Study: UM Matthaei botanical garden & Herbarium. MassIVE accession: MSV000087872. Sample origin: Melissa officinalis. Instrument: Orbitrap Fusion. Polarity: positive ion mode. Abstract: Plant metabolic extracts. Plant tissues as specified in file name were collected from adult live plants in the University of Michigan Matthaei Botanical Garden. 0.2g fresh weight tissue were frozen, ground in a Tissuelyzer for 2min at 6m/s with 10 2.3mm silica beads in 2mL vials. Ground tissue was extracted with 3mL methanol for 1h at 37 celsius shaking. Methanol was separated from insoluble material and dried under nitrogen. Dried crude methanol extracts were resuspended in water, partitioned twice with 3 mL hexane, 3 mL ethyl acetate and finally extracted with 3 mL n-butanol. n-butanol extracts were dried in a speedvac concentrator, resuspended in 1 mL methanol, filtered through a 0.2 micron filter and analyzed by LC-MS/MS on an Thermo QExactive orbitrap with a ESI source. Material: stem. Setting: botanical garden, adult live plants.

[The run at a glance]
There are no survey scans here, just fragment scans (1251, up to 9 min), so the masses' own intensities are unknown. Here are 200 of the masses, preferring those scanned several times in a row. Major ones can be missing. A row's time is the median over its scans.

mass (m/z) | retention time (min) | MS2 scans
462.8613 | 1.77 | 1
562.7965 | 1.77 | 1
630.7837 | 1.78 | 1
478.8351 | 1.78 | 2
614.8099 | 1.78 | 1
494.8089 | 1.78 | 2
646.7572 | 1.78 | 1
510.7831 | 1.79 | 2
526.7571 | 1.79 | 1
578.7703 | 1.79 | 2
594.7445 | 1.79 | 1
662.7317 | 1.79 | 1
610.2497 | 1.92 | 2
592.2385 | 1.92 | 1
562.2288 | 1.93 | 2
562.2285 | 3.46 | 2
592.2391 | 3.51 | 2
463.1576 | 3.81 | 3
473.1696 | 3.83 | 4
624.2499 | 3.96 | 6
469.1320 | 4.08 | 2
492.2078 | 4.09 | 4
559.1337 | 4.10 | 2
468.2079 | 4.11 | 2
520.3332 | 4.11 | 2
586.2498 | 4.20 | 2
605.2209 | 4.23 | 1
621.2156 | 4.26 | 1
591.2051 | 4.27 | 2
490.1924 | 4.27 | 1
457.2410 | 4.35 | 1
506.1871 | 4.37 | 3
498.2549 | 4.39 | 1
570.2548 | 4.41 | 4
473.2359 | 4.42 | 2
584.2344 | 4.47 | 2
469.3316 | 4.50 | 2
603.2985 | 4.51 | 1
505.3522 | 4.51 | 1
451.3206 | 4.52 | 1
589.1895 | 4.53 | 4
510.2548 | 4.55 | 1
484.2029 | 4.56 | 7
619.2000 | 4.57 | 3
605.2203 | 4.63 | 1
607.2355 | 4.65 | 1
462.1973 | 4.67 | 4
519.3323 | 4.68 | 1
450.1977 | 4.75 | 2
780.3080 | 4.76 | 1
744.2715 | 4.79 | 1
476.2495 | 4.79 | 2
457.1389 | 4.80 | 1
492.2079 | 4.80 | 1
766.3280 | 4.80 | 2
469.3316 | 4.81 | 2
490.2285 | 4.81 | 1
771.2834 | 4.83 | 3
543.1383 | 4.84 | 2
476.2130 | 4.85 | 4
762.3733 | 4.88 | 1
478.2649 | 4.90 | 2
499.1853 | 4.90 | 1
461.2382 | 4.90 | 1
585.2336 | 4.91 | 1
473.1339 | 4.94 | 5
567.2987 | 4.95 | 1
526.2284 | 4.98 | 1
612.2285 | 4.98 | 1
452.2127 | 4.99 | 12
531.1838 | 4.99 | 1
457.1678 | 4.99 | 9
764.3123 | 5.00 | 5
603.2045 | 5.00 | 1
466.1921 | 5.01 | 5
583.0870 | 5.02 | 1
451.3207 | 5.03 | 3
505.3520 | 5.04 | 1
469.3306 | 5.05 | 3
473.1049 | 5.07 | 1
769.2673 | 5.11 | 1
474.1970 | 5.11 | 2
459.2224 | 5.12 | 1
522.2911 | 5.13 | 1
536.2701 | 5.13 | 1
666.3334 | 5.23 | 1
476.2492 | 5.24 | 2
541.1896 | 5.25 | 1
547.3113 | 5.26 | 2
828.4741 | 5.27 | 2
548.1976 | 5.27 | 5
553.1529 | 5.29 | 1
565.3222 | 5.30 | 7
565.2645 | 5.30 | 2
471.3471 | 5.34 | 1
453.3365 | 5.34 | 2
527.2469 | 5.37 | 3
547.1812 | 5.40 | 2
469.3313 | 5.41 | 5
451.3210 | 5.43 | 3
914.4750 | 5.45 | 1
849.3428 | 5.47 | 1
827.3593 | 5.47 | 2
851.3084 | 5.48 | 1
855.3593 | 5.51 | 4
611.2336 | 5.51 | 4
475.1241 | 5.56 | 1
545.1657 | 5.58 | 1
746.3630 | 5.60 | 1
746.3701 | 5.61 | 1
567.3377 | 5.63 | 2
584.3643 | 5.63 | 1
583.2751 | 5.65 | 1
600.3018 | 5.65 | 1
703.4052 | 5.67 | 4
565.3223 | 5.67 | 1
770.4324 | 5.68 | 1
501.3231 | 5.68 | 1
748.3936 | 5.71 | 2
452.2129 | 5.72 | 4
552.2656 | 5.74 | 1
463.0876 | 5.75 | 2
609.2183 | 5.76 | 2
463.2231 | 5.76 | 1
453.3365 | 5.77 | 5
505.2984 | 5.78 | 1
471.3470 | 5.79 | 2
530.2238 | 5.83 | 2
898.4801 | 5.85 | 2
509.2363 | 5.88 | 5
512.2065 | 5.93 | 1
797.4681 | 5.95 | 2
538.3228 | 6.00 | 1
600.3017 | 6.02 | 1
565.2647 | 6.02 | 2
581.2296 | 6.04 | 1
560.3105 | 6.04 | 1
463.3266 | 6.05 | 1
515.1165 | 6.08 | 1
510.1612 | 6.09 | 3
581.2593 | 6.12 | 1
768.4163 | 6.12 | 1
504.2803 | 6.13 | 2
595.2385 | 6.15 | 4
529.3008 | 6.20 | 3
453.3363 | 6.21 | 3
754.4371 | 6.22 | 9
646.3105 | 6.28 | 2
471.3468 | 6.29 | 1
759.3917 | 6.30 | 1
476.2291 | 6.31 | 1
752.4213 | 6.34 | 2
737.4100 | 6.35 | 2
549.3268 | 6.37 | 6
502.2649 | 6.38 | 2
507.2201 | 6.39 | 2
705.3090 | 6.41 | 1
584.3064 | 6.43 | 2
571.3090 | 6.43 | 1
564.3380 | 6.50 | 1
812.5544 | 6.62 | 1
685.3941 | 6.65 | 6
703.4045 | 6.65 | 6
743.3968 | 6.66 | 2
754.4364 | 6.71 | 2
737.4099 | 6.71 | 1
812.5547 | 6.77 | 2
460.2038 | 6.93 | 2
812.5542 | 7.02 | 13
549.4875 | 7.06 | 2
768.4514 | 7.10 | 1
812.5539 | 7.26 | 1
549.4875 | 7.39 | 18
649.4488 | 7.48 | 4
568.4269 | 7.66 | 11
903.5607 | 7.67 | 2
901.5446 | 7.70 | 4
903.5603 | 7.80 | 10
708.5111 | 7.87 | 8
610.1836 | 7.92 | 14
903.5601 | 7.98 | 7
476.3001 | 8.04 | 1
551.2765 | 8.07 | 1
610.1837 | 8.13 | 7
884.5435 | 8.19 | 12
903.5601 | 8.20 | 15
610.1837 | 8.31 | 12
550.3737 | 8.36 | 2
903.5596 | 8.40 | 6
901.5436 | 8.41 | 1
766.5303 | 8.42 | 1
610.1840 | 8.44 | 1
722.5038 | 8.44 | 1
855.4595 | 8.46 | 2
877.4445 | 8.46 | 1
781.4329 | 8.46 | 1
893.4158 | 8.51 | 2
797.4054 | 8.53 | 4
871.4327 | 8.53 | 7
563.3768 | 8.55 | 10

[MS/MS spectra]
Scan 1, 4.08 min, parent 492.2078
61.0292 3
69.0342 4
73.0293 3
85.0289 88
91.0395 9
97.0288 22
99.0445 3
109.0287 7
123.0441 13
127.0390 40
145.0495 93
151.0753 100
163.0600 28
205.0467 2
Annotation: [M+NH4]+ of C21H30O12; probably C=CCc1ccc(OC2OC(COC3OC(CO)C(O)C(O)C3O)C(O)C(O)C2O)c(O)c1 or a near isomer. Class: Organooxygen compounds.
Peaks: 163.0600: C6H11O5+; 151.0753: C9H11O2+; 145.0495: C6H9O4+; 127.0390: C6H7O3+; 123.0441: C7H7O2+; 109.0287: C6H5O2+; 97.0288: C5H5O2+; 91.0395: C3H7O3+; 85.0289: C4H5O2+

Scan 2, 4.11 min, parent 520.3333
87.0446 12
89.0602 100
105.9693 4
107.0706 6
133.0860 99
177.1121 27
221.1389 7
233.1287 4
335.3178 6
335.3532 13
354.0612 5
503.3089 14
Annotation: Putatively undecaethylene glycol (C22H46O12, [M+NH4]+): OCCOCCOCCOCCOCCOCCOCCOCCOCCOCCOCCO. Class: Organic oxygen compounds > Organooxygen compounds.
Peaks: 503.3089: C22H47O12+; 221.1389: C10H21O5+ (piece *CCOCCOCCOCCOCCO); 177.1121: C8H17O4+ (piece *CCOCCOCCOCCO); 133.0860: C6H13O3+ (piece *CCOCCOCCO); 89.0602: C4H9O2+ (piece *CCOCCO); 87.0446: C4H7O2+

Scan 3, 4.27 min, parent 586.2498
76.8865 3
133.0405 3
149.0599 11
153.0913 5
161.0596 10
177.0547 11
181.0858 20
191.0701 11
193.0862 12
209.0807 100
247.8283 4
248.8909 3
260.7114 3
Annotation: Tentatively Citrusin B, COc1cc(C(O)C(CO)Oc2c(OC)cc(C=CCO)cc2OC)ccc1OC1OC(CO)C(O)C(O)C1O or a related isomer (C27H36O13, [M+NH4]+).
Peaks: 209.0807: C11H13O4+; 193.0862: C11H13O3+; 191.0701: C11H11O3+; 181.0858: C10H13O3+; 177.0547: C10H9O3+; 161.0596: C10H9O2+; 153.0913: C9H13O2+; 149.0599: C9H9O2+
Ranked candidates for C27H36O13 [M+NH4]+: Citrusin B, COc1cc(C(O)C(CO)Oc2c(OC)cc(C=CCO)cc2OC)ccc1OC1OC(CO)C(O)C(O)C1O: 30%; Guaiacylglycerol beta-sinapyl ether 7-O-glucoside, COc1cc(C(OC2OC(CO)C(O)C(O)C2O)C(CO)Oc2c(OC)cc(C=CCO)cc2OC)ccc1O: 11%; COc1cc(C(O)C(CO)Oc2c(OC)cc(C=CCOC3OC(CO)C(O)C(O)C3O)cc2OC)ccc1O: 3%; something else: 56%

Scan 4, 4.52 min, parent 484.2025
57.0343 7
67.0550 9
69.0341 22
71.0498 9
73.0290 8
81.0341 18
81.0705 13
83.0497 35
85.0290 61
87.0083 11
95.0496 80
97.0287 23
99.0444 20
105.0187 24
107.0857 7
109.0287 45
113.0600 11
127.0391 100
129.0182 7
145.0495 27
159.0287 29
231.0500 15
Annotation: C19H34NO13+; most likely C19H30O13 as [M+NH4]+. No structure assigned.
Peaks: 231.0500: C9H11O7+; 159.0287: C6H7O5+; 145.0495: C6H9O4+; 129.0182: C5H5O4+; 127.0391: C6H7O3+; 113.0600: C6H9O2+; 109.0287: C6H5O2+; 107.0857: C8H11+; 105.0187: C3H5O4+; 99.0444: C5H7O2+; 97.0287: C5H5O2+; 95.0496: C6H7O+; 87.0083: C3H3O3+; 85.0290: C4H5O2+; 83.0497: C5H7O+; 81.0705: C6H9+; 81.0341: C5H5O+; 73.0290: C3H5O2+; 71.0498: C4H7O+; 69.0341: C4H5O+; 67.0550: C5H7+; 57.0343: C3H5O+

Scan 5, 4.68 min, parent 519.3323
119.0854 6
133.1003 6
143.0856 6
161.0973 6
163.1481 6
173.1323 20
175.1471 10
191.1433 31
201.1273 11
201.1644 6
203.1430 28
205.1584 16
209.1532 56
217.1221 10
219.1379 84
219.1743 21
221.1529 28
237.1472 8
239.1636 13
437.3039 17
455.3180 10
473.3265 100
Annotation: Tentatively CC1(C)CCC2(C(=O)O)CCC3(C)C(=CCC4C5(C)CC(O)C(O)C(C)(C(=O)O)C5CCC43C)C2C1O or a related isomer (C30H46O7, [M+H]+).
Peaks: 473.3265: C29H45O5+; 455.3180: C29H43O4+; 437.3039: C29H41O3+; 239.1636: C14H23O3+; 221.1529: C14H21O2+; 219.1743: C15H23O+; 219.1379: C14H19O2+; 217.1221: C14H17O2+; 209.1532: C13H21O2+; 205.1584: C14H21O+; 203.1430: C14H19O+; 201.1644: C15H21+; 201.1273: C14H17O+; 191.1433: C13H19O+; 173.1323: C13H17+; 163.1481: C12H19+; 143.0856: C11H11+; 133.1003: C10H13+; 119.0854: C9H11+

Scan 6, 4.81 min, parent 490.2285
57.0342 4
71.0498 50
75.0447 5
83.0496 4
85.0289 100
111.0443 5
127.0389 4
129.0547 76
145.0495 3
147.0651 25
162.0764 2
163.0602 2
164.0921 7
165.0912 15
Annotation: Tentatively Eugenol rutinoside, C=CCc1ccc(OC2OC(COC3OC(C)C(O)C(O)C3O)C(O)C(O)C2O)c(OC)c1 or a related isomer (C22H32O11, [M+NH4]+).
Peaks: 165.0912: C10H13O2+; 164.0921: C6H14NO4+; 147.0651: C6H11O4+; 129.0547: C6H9O3+; 127.0389: C6H7O3+; 111.0443: C6H7O2+; 85.0289: C4H5O2+; 83.0496: C5H7O+; 75.0447: C3H7O2+; 71.0498: C4H7O+
Ranked candidates for C22H32O11 [M+NH4]+: Eugenol rutinoside, C=CCc1ccc(OC2OC(COC3OC(C)C(O)C(O)C3O)C(O)C(O)C2O)c(OC)c1: 35%; something else: 65%

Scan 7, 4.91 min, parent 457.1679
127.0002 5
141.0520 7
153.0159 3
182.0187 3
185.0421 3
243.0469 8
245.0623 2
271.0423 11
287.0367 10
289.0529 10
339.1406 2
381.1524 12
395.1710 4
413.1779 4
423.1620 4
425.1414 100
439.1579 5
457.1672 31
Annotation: C19H30NaO11+; most likely C19H30O11 as [M+Na]+. No structure assigned.
Peaks: 457.1672: precursor; 439.1579: C19H28NaO10+; 425.1414: C18H26NaO10+; 381.1524: C17H26NaO8+; 289.0529: C9H14NaO9+; 287.0367: C9H12NaO9+; 271.0423: C9H12NaO8+; 243.0469: C8H12NaO7+; 141.0520: C5H10NaO3+; 127.0002: C3H4NaO4+

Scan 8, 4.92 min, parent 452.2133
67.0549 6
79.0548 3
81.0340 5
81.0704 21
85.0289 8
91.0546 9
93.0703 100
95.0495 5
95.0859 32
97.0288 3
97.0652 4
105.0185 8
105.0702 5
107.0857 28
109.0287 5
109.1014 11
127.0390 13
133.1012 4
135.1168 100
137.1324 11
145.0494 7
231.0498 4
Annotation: Appears at about the same time as scan 7, and together they fit one molecule, C19H30O11, as [M+Na]+ there and [M+NH4]+ here. So this ion is probably C19H34NO11+.
Peaks: 231.0498: C9H11O7+; 145.0494: C6H9O4+; 137.1324: C10H17+; 135.1168: C10H15+; 133.1012: C10H13+; 127.0390: C6H7O3+; 109.1014: C8H13+; 109.0287: C6H5O2+; 107.0857: C8H11+; 105.0702: C8H9+; 105.0185: C3H5O4+; 95.0859: C7H11+; 95.0495: C6H7O+; 93.0703: C7H9+; 91.0546: C7H7+; 85.0289: C4H5O2+; 81.0704: C6H9+; 81.0340: C5H5O+; 67.0549: C5H7+

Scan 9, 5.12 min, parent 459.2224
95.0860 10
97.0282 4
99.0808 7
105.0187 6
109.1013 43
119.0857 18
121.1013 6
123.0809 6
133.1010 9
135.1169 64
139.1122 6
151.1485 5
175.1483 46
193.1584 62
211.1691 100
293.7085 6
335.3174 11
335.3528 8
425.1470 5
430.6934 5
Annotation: Tentatively CC1=CC(=O)CC(C)(C)C1CCC(C)OC1OC(COC(=O)CC(=O)O)C(O)C(O)C1O or a related isomer (C22H34O10, [M+H]+). Class: Fatty Acyls.
Peaks: 211.1691: C13H23O2+; 193.1584: C13H21O+; 175.1483: C13H19+; 151.1485: C11H19+; 139.1122: C9H15O+; 135.1169: C10H15+; 133.1010: C10H13+; 123.0809: C8H11O+; 121.1013: C9H13+; 119.0857: C9H11+; 109.1013: C8H13+; 105.0187: C3H5O4+; 99.0808: C6H11O+; 97.0282: C5H5O2+; 95.0860: C7H11+

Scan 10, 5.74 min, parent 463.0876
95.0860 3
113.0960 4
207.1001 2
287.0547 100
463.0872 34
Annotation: Tentatively Scutellarein-7-glucuronide, O=C(O)C1OC(Oc2cc3oc(-c4ccc(O)cc4)cc(=O)c3c(O)c2O)C(O)C(O)C1O or a related isomer (C21H18O12, [M+H]+).
Peaks: 463.0872: precursor; 287.0547: C15H11O6+
Ranked candidates: Scutellarein-7-glucuronide, O=C(O)C1OC(Oc2cc3oc(-c4ccc(O)cc4)cc(=O)c3c(O)c2O)C(O)C(O)C1O as [M+H]+: 15%; Luteolin 7-glucuronide, O=C(O)C1OC(Oc2cc(O)c3c(=O)cc(-c4ccc(O)c(O)c4)oc3c2)C(O)C(O)C1O as [M+H]+: 9%; O=C(O)C1OC(Oc2cc(O)c3cc(O)c(-c4ccc(O)c(O)c4)[o+]c3c2)C(O)C(O)C1O as [M]+: 8%; O=C(O)C1OC(Oc2cc3c(O)cc(O)cc3[o+]c2-c2ccc(O)c(O)c2)C(O)C(O)C1O as [M]+: 6%; Luteolin 3'-o-glucuronide, O=C(O)C1OC(Oc2cc(-c3cc(=O)c4c(O)cc(O)cc4o3)ccc2O)C(O)C(O)C1O as [M+H]+: 6%; something else: 56%

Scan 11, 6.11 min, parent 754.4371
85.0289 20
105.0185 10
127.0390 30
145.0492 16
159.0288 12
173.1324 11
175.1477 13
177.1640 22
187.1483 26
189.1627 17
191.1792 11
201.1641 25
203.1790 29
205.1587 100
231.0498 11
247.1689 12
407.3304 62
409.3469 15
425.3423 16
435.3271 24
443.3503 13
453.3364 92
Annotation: C39H64NO13+; most likely C39H60O13 as [M+NH4]+. No structure assigned. Class: Prenol lipids.
Peaks: 453.3364: C30H45O3+; 443.3503: C29H47O3+; 435.3271: C30H43O2+; 425.3423: C29H45O2+; 409.3469: C29H45O+; 407.3304: C29H43O+; 247.1689: C16H23O2+; 231.0498: C9H11O7+; 205.1587: C14H21O+; 203.1790: C15H23+; 201.1641: C15H21+; 191.1792: C14H23+; 187.1483: C14H19+; 177.1640: C13H21+; 175.1477: C13H19+; 173.1324: C13H17+; 159.0288: C6H7O5+; 145.0492: C6H9O4+; 127.0390: C6H7O3+; 105.0185: C3H5O4+; 85.0289: C4H5O2+

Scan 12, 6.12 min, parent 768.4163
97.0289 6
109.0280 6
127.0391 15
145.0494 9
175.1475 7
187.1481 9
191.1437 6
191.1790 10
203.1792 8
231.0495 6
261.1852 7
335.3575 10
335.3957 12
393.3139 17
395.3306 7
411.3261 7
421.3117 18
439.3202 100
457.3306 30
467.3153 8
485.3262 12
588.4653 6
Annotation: [M+NH4]+ of C39H58O14; probably CC1(C)CCC2(C(=O)O)CCC3(C)C(=CCC4C5(C)CC(O)C(O)C(C)(C(=O)OC6OC(COC(=O)CC(=O)O)C(O)C(O)C6O)C5CCC43C)C2C1 or a near isomer.
Peaks: 485.3262: C30H45O5+; 467.3153: C30H43O4+; 457.3306: C29H45O4+; 439.3202: C29H43O3+; 421.3117: C29H41O2+; 411.3261: C28H43O2+; 395.3306: C28H43O+; 393.3139: C28H41O+; 261.1852: C17H25O2+; 231.0495: C9H11O7+; 203.1792: C15H23+; 191.1790: C14H23+; 191.1437: C13H19O+; 187.1481: C14H19+; 175.1475: C13H19+; 145.0494: C6H9O4+; 127.0391: C6H7O3+; 109.0280: C6H5O2+; 97.0289: C5H5O2+
Ranked candidates for C39H58O14 [M+NH4]+: CC1(C)CCC2(C(=O)O)CCC3(C)C(=CCC4C5(C)CC(O)C(O)C(C)(C(=O)OC6OC(COC(=O)CC(=O)O)C(O)C(O)C6O)C5CCC43C)C2C1: 45%; something else: 55%

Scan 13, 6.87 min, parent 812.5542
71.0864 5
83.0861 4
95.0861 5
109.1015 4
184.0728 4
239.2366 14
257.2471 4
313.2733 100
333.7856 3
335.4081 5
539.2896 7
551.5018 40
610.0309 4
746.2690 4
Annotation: [M+NH4]+ of SQDG 16:0_16:0, C41H78O12S (rule-based lipid annotation).
Peaks: 551.5018: C35H67O4+; 539.2896: C25H47O10S+; 313.2733: C19H37O3+; 239.2366: C16H31O+; 95.0861: C7H11+; 83.0861: C6H11+; 71.0864: C5H11+

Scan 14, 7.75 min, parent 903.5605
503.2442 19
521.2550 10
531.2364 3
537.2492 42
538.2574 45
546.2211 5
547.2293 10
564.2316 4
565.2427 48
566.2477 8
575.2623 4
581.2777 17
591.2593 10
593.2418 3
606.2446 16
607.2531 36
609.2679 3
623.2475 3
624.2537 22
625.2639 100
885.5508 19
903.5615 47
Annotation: Tentatively C=Cc1c(C)c2cc3nc(c4c5nc(cc6[nH]c(cc1[nH]2)c(C)c6CC)C(C)=C5C(=O)OC4(O)C(=O)OC)C(CCC(=O)OCC=C(C)CCCC(C)CCCC(C)CCCC(C)C)C3C or a related isomer (C55H74N4O7, [M+H]+).
Peaks: 903.5615: precursor; 885.5508: C55H73N4O6+; 625.2639: C35H37N4O7+; 607.2531: C35H35N4O6+; 591.2593: C35H35N4O5+; 581.2777: C34H37N4O5+; 565.2427: C33H33N4O5+; 547.2293: C30H33N3O7+•; 546.2211: C30H32N3O7+; 537.2492: C32H33N4O4+

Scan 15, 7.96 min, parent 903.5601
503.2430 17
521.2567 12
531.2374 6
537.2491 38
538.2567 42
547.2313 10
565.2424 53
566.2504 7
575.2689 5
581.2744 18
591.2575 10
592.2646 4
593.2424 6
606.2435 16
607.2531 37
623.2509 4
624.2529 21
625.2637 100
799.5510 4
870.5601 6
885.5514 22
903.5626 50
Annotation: Tentatively C=Cc1c(C)c2cc3nc(c4c5nc(cc6[nH]c(cc1[nH]2)c(C)c6CC)C(C)=C5C(=O)OC4(O)C(=O)OC)C(CCC(=O)OCC=C(C)CCCC(C)CCCC(C)CCCC(C)C)C3C or a related isomer (C55H74N4O7, [M+H]+).
Peaks: 903.5626: precursor; 885.5514: C55H73N4O6+; 625.2637: C35H37N4O7+; 607.2531: C35H35N4O6+; 593.2424: C34H33N4O6+; 581.2744: C34H37N4O5+; 575.2689: C35H35N4O4+; 565.2424: C33H33N4O5+; 537.2491: C32H33N4O4+; 521.2567: C32H33N4O3+

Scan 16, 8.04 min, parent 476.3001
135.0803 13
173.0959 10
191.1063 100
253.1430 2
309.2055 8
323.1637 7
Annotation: [M+NH4]+ of C27H38O6, probably CCCCOCCOCC(O)COc1ccc(C(C)(C)c2ccc(OCC3CO3)cc2)cc1.
Peaks: 309.2055: C18H29O4+ (piece *C(C)(C)c1ccc(OCC(O)COCCOCCCC)cc1); 191.1063: C12H15O2+ (piece *C(C)(C)c1ccc(OCC2CO2)cc1); 173.0959: C12H13O+; 135.0803: C9H11O+
Ranked candidates for C27H38O6 [M+NH4]+: CCCCOCCOCC(O)COc1ccc(C(C)(C)c2ccc(OCC3CO3)cc2)cc1: 78%; something else: 22%

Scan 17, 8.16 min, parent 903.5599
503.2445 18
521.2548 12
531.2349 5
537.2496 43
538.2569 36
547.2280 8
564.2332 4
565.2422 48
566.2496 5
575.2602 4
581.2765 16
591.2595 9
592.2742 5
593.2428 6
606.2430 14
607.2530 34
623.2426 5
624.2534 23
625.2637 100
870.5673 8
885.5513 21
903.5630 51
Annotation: Tentatively C=Cc1c(C)c2cc3nc(c4c5nc(cc6[nH]c(cc1[nH]2)c(C)c6CC)C(C)=C5C(=O)OC4(O)C(=O)OC)C(CCC(=O)OCC=C(C)CCCC(C)CCCC(C)CCCC(C)C)C3C or a related isomer (C55H74N4O7, [M+H]+). Class: Tetrapyrroles and derivatives.
Peaks: 903.5630: precursor; 885.5513: C55H73N4O6+; 625.2637: C35H37N4O7+; 607.2530: C35H35N4O6+; 593.2428: C34H33N4O6+; 591.2595: C35H35N4O5+; 581.2765: C34H37N4O5+; 565.2422: C33H33N4O5+; 537.2496: C32H33N4O4+

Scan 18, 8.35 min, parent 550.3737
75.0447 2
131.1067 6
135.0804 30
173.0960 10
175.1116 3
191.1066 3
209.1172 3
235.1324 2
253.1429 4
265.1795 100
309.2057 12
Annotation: Tentatively CCCCOCCOCC(O)COc1ccc(C(C)(C)c2ccc(OCC(O)COCCCC)cc2)cc1 (C31H48O7, [M+NH4]+). Class: Benzene and substituted derivatives.
Peaks: 309.2057: C18H29O4+; 265.1795: C16H25O3+; 253.1429: C14H21O4+; 173.0960: C12H13O+; 135.0804: C9H11O+; 131.1067: C7H15O2+
Ranked candidates for C31H48O7 [M+NH4]+: CCCCOCCOCC(O)COc1ccc(C(C)(C)c2ccc(OCC(O)COCCCC)cc2)cc1: 65%; CC(C)COCCOCC(O)COc1ccc(C(C)(C)c2ccc(OCC(O)COCC(C)C)cc2)cc1 (in silico): 3%; something else: 32%

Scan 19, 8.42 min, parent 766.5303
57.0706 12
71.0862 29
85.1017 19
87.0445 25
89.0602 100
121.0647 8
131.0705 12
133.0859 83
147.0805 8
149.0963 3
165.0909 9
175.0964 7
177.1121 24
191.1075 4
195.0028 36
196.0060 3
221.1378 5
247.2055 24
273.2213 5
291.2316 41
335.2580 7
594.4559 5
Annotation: Tentatively CCCCCCCCCc1ccc(OCCOCCOCCOCCOCCOCCOCCOCCOCCOCCOCCOCCO)cc1 or a related isomer (C39H72O13, [M+NH4]+).
Peaks: 594.4559: C31H64NO9+; 335.2580: C21H35O3+; 291.2316: C19H31O2+; 273.2213: C19H29O+; 247.2055: C17H27O+; 221.1378: C10H21O5+; 191.1075: C12H15O2+; 177.1121: C8H17O4+; 175.0964: C8H15O4+; 165.0909: C10H13O2+; 147.0805: C10H11O+; 133.0859: C6H13O3+; 131.0705: C6H11O3+; 121.0647: C8H9O+; 89.0602: C4H9O2+; 87.0445: C4H7O2+; 85.1017: C6H13+; 71.0862: C5H11+; 57.0706: C4H9+
Ranked candidates for C39H72O13 [M+NH4]+: CCCCCCCCCc1ccc(OCCOCCOCCOCCOCCOCCOCCOCCOCCOCCOCCOCCO)cc1: 33%; CCCCCCC(C)(C)c1ccc(OCCOCCOCCOCCOCCOCCOCCOCCOCCOCCOCCOCCO)cc1: 4%; something else: 63%

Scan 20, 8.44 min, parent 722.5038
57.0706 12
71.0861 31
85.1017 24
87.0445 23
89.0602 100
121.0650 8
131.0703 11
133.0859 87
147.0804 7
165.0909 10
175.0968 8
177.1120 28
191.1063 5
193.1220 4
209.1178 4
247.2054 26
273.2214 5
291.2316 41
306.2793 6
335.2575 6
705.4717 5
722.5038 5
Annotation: Tentatively CCCCCCCCCc1ccc(OCCOCCOCCOCCOCCOCCOCCOCCOCCOCCOCCO)cc1 or a related isomer (C37H68O12, [M+NH4]+). Class: Phenol ethers.
Peaks: 722.5038: precursor; 335.2575: C21H35O3+; 306.2793: C20H36NO+; 291.2316: C19H31O2+; 273.2214: C19H29O+; 247.2054: C17H27O+; 209.1178: C12H17O3+; 191.1063: C12H15O2+; 177.1120: C8H17O4+; 175.0968: C8H15O4+; 165.0909: C10H13O2+; 147.0804: C10H11O+; 133.0859: C6H13O3+; 131.0703: C6H11O3+; 121.0650: C8H9O+; 89.0602: C4H9O2+; 87.0445: C4H7O2+; 85.1017: C6H13+; 71.0861: C5H11+; 57.0706: C4H9+
Ranked candidates for C37H68O12 [M+NH4]+: CCCCCCCCCc1ccc(OCCOCCOCCOCCOCCOCCOCCOCCOCCOCCOCCO)cc1: 37%; CCCCCCC(C)(C)c1ccc(OCCOCCOCCOCCOCCOCCOCCOCCOCCOCCOCCO)cc1: 11%; CCC(C)CCC(CC)c1ccc(OCCOCCOCCOCCOCCOCCOCCOCCOCCOCCOCCO)cc1: 6%; something else: 46%

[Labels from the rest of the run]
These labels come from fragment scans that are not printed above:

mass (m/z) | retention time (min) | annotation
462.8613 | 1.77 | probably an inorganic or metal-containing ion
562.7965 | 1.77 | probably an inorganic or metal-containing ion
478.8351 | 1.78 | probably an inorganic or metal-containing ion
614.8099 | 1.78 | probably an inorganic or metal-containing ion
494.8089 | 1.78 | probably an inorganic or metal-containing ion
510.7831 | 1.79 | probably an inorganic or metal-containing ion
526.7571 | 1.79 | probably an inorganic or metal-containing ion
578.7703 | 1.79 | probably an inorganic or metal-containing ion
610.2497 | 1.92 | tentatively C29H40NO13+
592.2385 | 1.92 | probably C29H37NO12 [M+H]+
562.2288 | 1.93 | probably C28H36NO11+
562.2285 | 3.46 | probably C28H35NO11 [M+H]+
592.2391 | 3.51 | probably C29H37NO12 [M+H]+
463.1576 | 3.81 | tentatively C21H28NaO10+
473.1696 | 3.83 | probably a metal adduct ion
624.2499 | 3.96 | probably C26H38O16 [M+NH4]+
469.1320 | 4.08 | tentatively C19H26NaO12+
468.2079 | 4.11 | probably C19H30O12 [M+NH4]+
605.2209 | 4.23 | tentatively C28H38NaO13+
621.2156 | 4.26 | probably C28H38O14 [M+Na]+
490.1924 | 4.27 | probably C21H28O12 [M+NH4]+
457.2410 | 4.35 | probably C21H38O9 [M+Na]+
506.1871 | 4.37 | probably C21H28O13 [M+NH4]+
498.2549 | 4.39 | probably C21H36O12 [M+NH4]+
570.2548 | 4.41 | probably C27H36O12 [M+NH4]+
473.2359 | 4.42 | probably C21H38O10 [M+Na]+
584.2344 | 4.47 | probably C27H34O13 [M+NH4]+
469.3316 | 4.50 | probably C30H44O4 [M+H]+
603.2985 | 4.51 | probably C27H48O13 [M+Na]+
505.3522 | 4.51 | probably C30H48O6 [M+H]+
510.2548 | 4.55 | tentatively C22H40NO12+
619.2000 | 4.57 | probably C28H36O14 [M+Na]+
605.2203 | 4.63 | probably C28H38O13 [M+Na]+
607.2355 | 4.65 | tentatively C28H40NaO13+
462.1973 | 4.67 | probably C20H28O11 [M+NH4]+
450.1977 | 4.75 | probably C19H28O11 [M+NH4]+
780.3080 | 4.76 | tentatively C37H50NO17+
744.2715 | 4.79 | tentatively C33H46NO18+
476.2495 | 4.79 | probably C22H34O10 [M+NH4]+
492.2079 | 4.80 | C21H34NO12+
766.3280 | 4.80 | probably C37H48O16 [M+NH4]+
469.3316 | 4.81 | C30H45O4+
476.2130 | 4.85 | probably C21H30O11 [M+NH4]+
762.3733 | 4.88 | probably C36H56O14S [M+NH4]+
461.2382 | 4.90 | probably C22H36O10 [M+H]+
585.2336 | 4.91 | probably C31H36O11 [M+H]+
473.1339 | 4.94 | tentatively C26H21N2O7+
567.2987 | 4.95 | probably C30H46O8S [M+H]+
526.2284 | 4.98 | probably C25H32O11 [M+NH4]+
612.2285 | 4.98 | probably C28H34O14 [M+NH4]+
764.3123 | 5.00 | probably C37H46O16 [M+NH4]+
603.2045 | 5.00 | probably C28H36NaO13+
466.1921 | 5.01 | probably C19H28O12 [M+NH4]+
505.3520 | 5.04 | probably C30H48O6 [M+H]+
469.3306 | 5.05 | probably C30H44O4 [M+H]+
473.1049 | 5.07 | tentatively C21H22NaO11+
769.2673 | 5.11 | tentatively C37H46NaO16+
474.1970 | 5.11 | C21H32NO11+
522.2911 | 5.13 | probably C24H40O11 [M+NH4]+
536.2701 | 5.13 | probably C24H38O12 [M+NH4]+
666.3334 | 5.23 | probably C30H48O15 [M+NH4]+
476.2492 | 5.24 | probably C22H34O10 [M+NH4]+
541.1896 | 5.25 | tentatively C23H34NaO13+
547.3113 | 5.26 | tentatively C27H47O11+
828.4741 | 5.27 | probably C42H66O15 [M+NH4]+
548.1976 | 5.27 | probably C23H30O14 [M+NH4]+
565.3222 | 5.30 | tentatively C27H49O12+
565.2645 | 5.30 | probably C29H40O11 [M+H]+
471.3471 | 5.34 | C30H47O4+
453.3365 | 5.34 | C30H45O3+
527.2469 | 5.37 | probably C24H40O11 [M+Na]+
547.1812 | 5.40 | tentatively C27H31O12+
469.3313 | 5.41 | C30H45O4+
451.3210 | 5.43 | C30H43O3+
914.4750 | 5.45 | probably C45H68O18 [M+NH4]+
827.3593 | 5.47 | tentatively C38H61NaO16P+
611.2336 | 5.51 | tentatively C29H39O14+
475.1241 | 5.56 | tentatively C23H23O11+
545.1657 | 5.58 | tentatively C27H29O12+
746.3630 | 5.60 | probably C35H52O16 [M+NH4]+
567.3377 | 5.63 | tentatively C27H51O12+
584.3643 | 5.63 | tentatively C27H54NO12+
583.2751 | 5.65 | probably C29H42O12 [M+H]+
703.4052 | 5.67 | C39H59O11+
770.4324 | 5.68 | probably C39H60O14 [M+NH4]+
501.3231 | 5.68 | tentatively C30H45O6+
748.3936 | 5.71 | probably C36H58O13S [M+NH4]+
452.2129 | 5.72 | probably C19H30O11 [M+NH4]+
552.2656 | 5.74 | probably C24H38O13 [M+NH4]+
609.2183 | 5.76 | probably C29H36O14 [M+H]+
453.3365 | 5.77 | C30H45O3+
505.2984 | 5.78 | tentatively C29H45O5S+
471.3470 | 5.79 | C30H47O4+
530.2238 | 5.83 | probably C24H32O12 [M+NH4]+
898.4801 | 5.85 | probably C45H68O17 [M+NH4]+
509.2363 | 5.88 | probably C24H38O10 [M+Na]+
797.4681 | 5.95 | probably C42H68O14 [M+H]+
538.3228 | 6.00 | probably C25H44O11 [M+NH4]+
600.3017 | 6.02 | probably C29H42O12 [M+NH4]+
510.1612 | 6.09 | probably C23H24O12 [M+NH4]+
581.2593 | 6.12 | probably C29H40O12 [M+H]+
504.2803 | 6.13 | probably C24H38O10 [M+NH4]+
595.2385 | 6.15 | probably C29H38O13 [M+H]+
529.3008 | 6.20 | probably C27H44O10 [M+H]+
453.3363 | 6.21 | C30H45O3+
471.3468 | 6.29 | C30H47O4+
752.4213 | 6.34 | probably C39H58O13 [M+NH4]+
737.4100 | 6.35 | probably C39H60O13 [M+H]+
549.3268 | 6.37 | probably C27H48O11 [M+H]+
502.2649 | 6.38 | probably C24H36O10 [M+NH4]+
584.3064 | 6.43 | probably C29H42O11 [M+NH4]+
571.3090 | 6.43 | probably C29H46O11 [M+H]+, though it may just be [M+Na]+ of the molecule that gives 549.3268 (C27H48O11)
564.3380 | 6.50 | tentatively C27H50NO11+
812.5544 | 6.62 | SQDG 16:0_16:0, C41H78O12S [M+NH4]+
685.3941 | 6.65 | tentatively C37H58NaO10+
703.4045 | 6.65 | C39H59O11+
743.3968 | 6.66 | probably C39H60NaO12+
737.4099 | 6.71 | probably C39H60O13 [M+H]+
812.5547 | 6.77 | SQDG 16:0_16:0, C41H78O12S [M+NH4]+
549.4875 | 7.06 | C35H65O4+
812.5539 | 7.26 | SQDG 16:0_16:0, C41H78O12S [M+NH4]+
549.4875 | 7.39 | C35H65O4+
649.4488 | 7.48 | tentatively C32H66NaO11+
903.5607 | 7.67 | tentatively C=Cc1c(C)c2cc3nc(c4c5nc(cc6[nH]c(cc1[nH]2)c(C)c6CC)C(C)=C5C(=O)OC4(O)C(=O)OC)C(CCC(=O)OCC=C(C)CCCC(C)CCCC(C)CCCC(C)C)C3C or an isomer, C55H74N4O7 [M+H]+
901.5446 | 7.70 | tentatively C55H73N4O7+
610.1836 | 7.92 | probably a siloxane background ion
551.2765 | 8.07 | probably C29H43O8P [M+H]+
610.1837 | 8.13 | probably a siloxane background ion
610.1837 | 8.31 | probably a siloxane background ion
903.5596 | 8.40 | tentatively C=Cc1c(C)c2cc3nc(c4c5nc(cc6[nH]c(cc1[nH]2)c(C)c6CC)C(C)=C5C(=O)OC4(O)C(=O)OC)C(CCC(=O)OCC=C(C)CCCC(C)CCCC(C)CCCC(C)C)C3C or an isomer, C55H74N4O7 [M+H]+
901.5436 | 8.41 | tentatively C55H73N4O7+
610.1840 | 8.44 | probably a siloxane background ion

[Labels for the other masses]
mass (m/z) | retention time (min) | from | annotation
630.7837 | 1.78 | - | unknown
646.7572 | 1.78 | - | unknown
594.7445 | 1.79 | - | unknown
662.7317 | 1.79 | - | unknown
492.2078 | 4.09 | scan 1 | likely C=CCc1ccc(OC2OC(COC3OC(CO)C(O)C(O)C3O)C(O)C(O)C2O)c(O)c1 or an isomer, C21H30O12 [M+NH4]+
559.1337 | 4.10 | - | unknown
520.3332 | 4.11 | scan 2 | putatively undecaethylene glycol, C22H46O12 [M+NH4]+, usually a lab contaminant
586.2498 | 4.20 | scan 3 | tentatively Citrusin B or an isomer, C27H36O13 [M+NH4]+
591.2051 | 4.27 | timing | probably [M+Na]+ of the molecule that gives 586.2498 (tentatively Citrusin B or an isomer)
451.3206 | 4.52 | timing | probably [M+H-H2O]+ of the molecule that gives 469.3316 (C30H44O4)
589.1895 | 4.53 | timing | probably [M+Na]+ of the molecule that gives 584.2344 (C27H34O13)
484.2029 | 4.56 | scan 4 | probably C19H30O13 [M+NH4]+
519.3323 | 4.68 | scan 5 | tentatively CC1(C)CCC2(C(=O)O)CCC3(C)C(=CCC4C5(C)CC(O)C(O)C(C)(C(=O)O)C5CCC43C)C2C1O or an isomer, C30H46O7 [M+H]+
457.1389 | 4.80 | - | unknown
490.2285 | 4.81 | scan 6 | tentatively Eugenol rutinoside or an isomer, C22H32O11 [M+NH4]+
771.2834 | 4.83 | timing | probably [M+Na]+ of the molecule that gives 766.3280 (C37H48O16)
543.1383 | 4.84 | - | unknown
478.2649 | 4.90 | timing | probably [M+NH4]+ of the molecule that gives 461.2382 (C22H36O10)
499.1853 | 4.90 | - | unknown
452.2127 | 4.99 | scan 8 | probably C19H30O11 [M+NH4]+
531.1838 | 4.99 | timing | probably [M+Na]+ of the molecule that gives 526.2284 (C25H32O11)
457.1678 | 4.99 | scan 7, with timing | probably [M+Na]+ of the molecule that gives 452.2127 (C19H30O11)
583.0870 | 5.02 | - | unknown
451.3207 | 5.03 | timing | probably [M+H-H2O]+ of the molecule that gives 469.3306 (C30H44O4)
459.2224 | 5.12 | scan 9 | tentatively CC1=CC(=O)CC(C)(C)C1CCC(C)OC1OC(COC(=O)CC(=O)O)C(O)C(O)C1O or an isomer, C22H34O10 [M+H]+
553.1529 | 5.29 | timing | probably [M+Na]+ of the molecule that gives 548.1976 (C23H30O14)
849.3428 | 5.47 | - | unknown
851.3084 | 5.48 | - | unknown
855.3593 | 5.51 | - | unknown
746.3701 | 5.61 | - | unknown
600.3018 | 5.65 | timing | probably [M+NH4]+ of the molecule that gives 583.2751 (C29H42O12)
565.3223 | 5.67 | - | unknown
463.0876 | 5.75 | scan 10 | tentatively Scutellarein-7-glucuronide or an isomer, C21H18O12 [M+H]+
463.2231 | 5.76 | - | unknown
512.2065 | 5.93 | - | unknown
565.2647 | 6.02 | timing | probably [M+H-H2O]+ of the molecule that gives 600.3017 (C29H42O12)
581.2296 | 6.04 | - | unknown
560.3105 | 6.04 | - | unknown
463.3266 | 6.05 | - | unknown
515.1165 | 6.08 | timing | probably [M+Na]+ of the molecule that gives 510.1612 (C23H24O12)
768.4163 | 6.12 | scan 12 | likely CC1(C)CCC2(C(=O)O)CCC3(C)C(=CCC4C5(C)CC(O)C(O)C(C)(C(=O)OC6OC(COC(=O)CC(=O)O)C(O)C(O)C6O)C5CCC43C)C2C1 or an isomer, C39H58O14 [M+NH4]+
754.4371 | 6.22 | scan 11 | probably C39H60O13 [M+NH4]+
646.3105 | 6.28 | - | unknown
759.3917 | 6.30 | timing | probably [M+Na]+ of the molecule that gives 754.4371 (C39H60O13)
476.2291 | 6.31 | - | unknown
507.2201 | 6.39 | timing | probably [M+Na]+ of the molecule that gives 502.2649 (C24H36O10)
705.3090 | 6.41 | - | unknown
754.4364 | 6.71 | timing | probably [M+NH4]+ of the molecule that gives 737.4099 (C39H60O13)
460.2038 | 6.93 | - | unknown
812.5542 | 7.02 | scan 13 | SQDG 16:0_16:0, C41H78O12S [M+NH4]+
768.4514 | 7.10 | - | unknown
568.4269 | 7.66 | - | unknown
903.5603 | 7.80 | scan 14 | tentatively C=Cc1c(C)c2cc3nc(c4c5nc(cc6[nH]c(cc1[nH]2)c(C)c6CC)C(C)=C5C(=O)OC4(O)C(=O)OC)C(CCC(=O)OCC=C(C)CCCC(C)CCCC(C)CCCC(C)C)C3C or an isomer, C55H74N4O7 [M+H]+
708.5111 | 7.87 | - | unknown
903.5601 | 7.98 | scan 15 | tentatively C=Cc1c(C)c2cc3nc(c4c5nc(cc6[nH]c(cc1[nH]2)c(C)c6CC)C(C)=C5C(=O)OC4(O)C(=O)OC)C(CCC(=O)OCC=C(C)CCCC(C)CCCC(C)CCCC(C)C)C3C or an isomer, C55H74N4O7 [M+H]+
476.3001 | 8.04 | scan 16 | likely CCCCOCCOCC(O)COc1ccc(C(C)(C)c2ccc(OCC3CO3)cc2)cc1, C27H38O6 [M+NH4]+, usually a lab contaminant
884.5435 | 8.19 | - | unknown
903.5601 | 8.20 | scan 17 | tentatively C=Cc1c(C)c2cc3nc(c4c5nc(cc6[nH]c(cc1[nH]2)c(C)c6CC)C(C)=C5C(=O)OC4(O)C(=O)OC)C(CCC(=O)OCC=C(C)CCCC(C)CCCC(C)CCCC(C)C)C3C or an isomer, C55H74N4O7 [M+H]+
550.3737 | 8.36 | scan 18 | tentatively CCCCOCCOCC(O)COc1ccc(C(C)(C)c2ccc(OCC(O)COCCCC)cc2)cc1, C31H48O7 [M+NH4]+, usually a lab contaminant
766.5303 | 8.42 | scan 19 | tentatively CCCCCCCCCc1ccc(OCCOCCOCCOCCOCCOCCOCCOCCOCCOCCOCCOCCO)cc1 or an isomer, C39H72O13 [M+NH4]+, usually a lab contaminant
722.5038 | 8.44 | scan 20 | tentatively CCCCCCCCCc1ccc(OCCOCCOCCOCCOCCOCCOCCOCCOCCOCCOCCO)cc1 or an isomer, C37H68O12 [M+NH4]+, usually a lab contaminant
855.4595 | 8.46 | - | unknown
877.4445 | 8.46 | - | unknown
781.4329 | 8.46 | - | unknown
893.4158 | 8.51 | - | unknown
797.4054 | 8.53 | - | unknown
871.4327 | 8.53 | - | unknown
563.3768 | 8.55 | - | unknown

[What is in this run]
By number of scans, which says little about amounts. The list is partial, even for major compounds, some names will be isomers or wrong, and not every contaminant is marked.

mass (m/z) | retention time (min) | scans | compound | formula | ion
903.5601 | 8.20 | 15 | tentatively C=Cc1c(C)c2cc3nc(c4c5nc(cc6[nH]c(cc1[nH]2)c(C)c6CC)C(C)=C5C(=O)OC4(O)C(=O)OC)C(CCC(=O)OCC=C(C)CCCC(C)CCCC(C)CCCC(C)C)C3C or an isomer | C55H74N4O7 | [M+H]+
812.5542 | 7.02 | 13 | SQDG 16:0_16:0 | C41H78O12S | [M+NH4]+
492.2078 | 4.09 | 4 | likely C=CCc1ccc(OC2OC(COC3OC(CO)C(O)C(O)C3O)C(O)C(O)C2O)c(O)c1 or an isomer | C21H30O12 | [M+NH4]+
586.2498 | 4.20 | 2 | tentatively Citrusin B or an isomer | C27H36O13 | [M+NH4]+
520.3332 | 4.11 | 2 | putatively undecaethylene glycol, usually a lab contaminant | C22H46O12 | [M+NH4]+
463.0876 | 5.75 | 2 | tentatively Scutellarein-7-glucuronide or an isomer | C21H18O12 | [M+H]+
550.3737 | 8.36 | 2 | tentatively CCCCOCCOCC(O)COc1ccc(C(C)(C)c2ccc(OCC(O)COCCCC)cc2)cc1, usually a lab contaminant | C31H48O7 | [M+NH4]+
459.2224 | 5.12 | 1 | tentatively CC1=CC(=O)CC(C)(C)C1CCC(C)OC1OC(COC(=O)CC(=O)O)C(O)C(O)C1O or an isomer | C22H34O10 | [M+H]+
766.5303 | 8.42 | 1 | tentatively CCCCCCCCCc1ccc(OCCOCCOCCOCCOCCOCCOCCOCCOCCOCCOCCOCCO)cc1 or an isomer, usually a lab contaminant | C39H72O13 | [M+NH4]+
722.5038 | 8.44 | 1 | tentatively CCCCCCCCCc1ccc(OCCOCCOCCOCCOCCOCCOCCOCCOCCOCCOCCO)cc1 or an isomer, usually a lab contaminant | C37H68O12 | [M+NH4]+
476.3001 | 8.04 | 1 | likely CCCCOCCOCC(O)COc1ccc(C(C)(C)c2ccc(OCC3CO3)cc2)cc1, usually a lab contaminant | C27H38O6 | [M+NH4]+
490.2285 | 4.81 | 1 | tentatively Eugenol rutinoside or an isomer | C22H32O11 | [M+NH4]+
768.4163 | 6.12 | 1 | likely CC1(C)CCC2(C(=O)O)CCC3(C)C(=CCC4C5(C)CC(O)C(O)C(C)(C(=O)OC6OC(COC(=O)CC(=O)O)C(O)C(O)C6O)C5CCC43C)C2C1 or an isomer | C39H58O14 | [M+NH4]+
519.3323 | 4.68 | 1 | tentatively CC1(C)CCC2(C(=O)O)CCC3(C)C(=CCC4C5(C)CC(O)C(O)C(C)(C(=O)O)C5CCC43C)C2C1O or an isomer | C30H46O7 | [M+H]+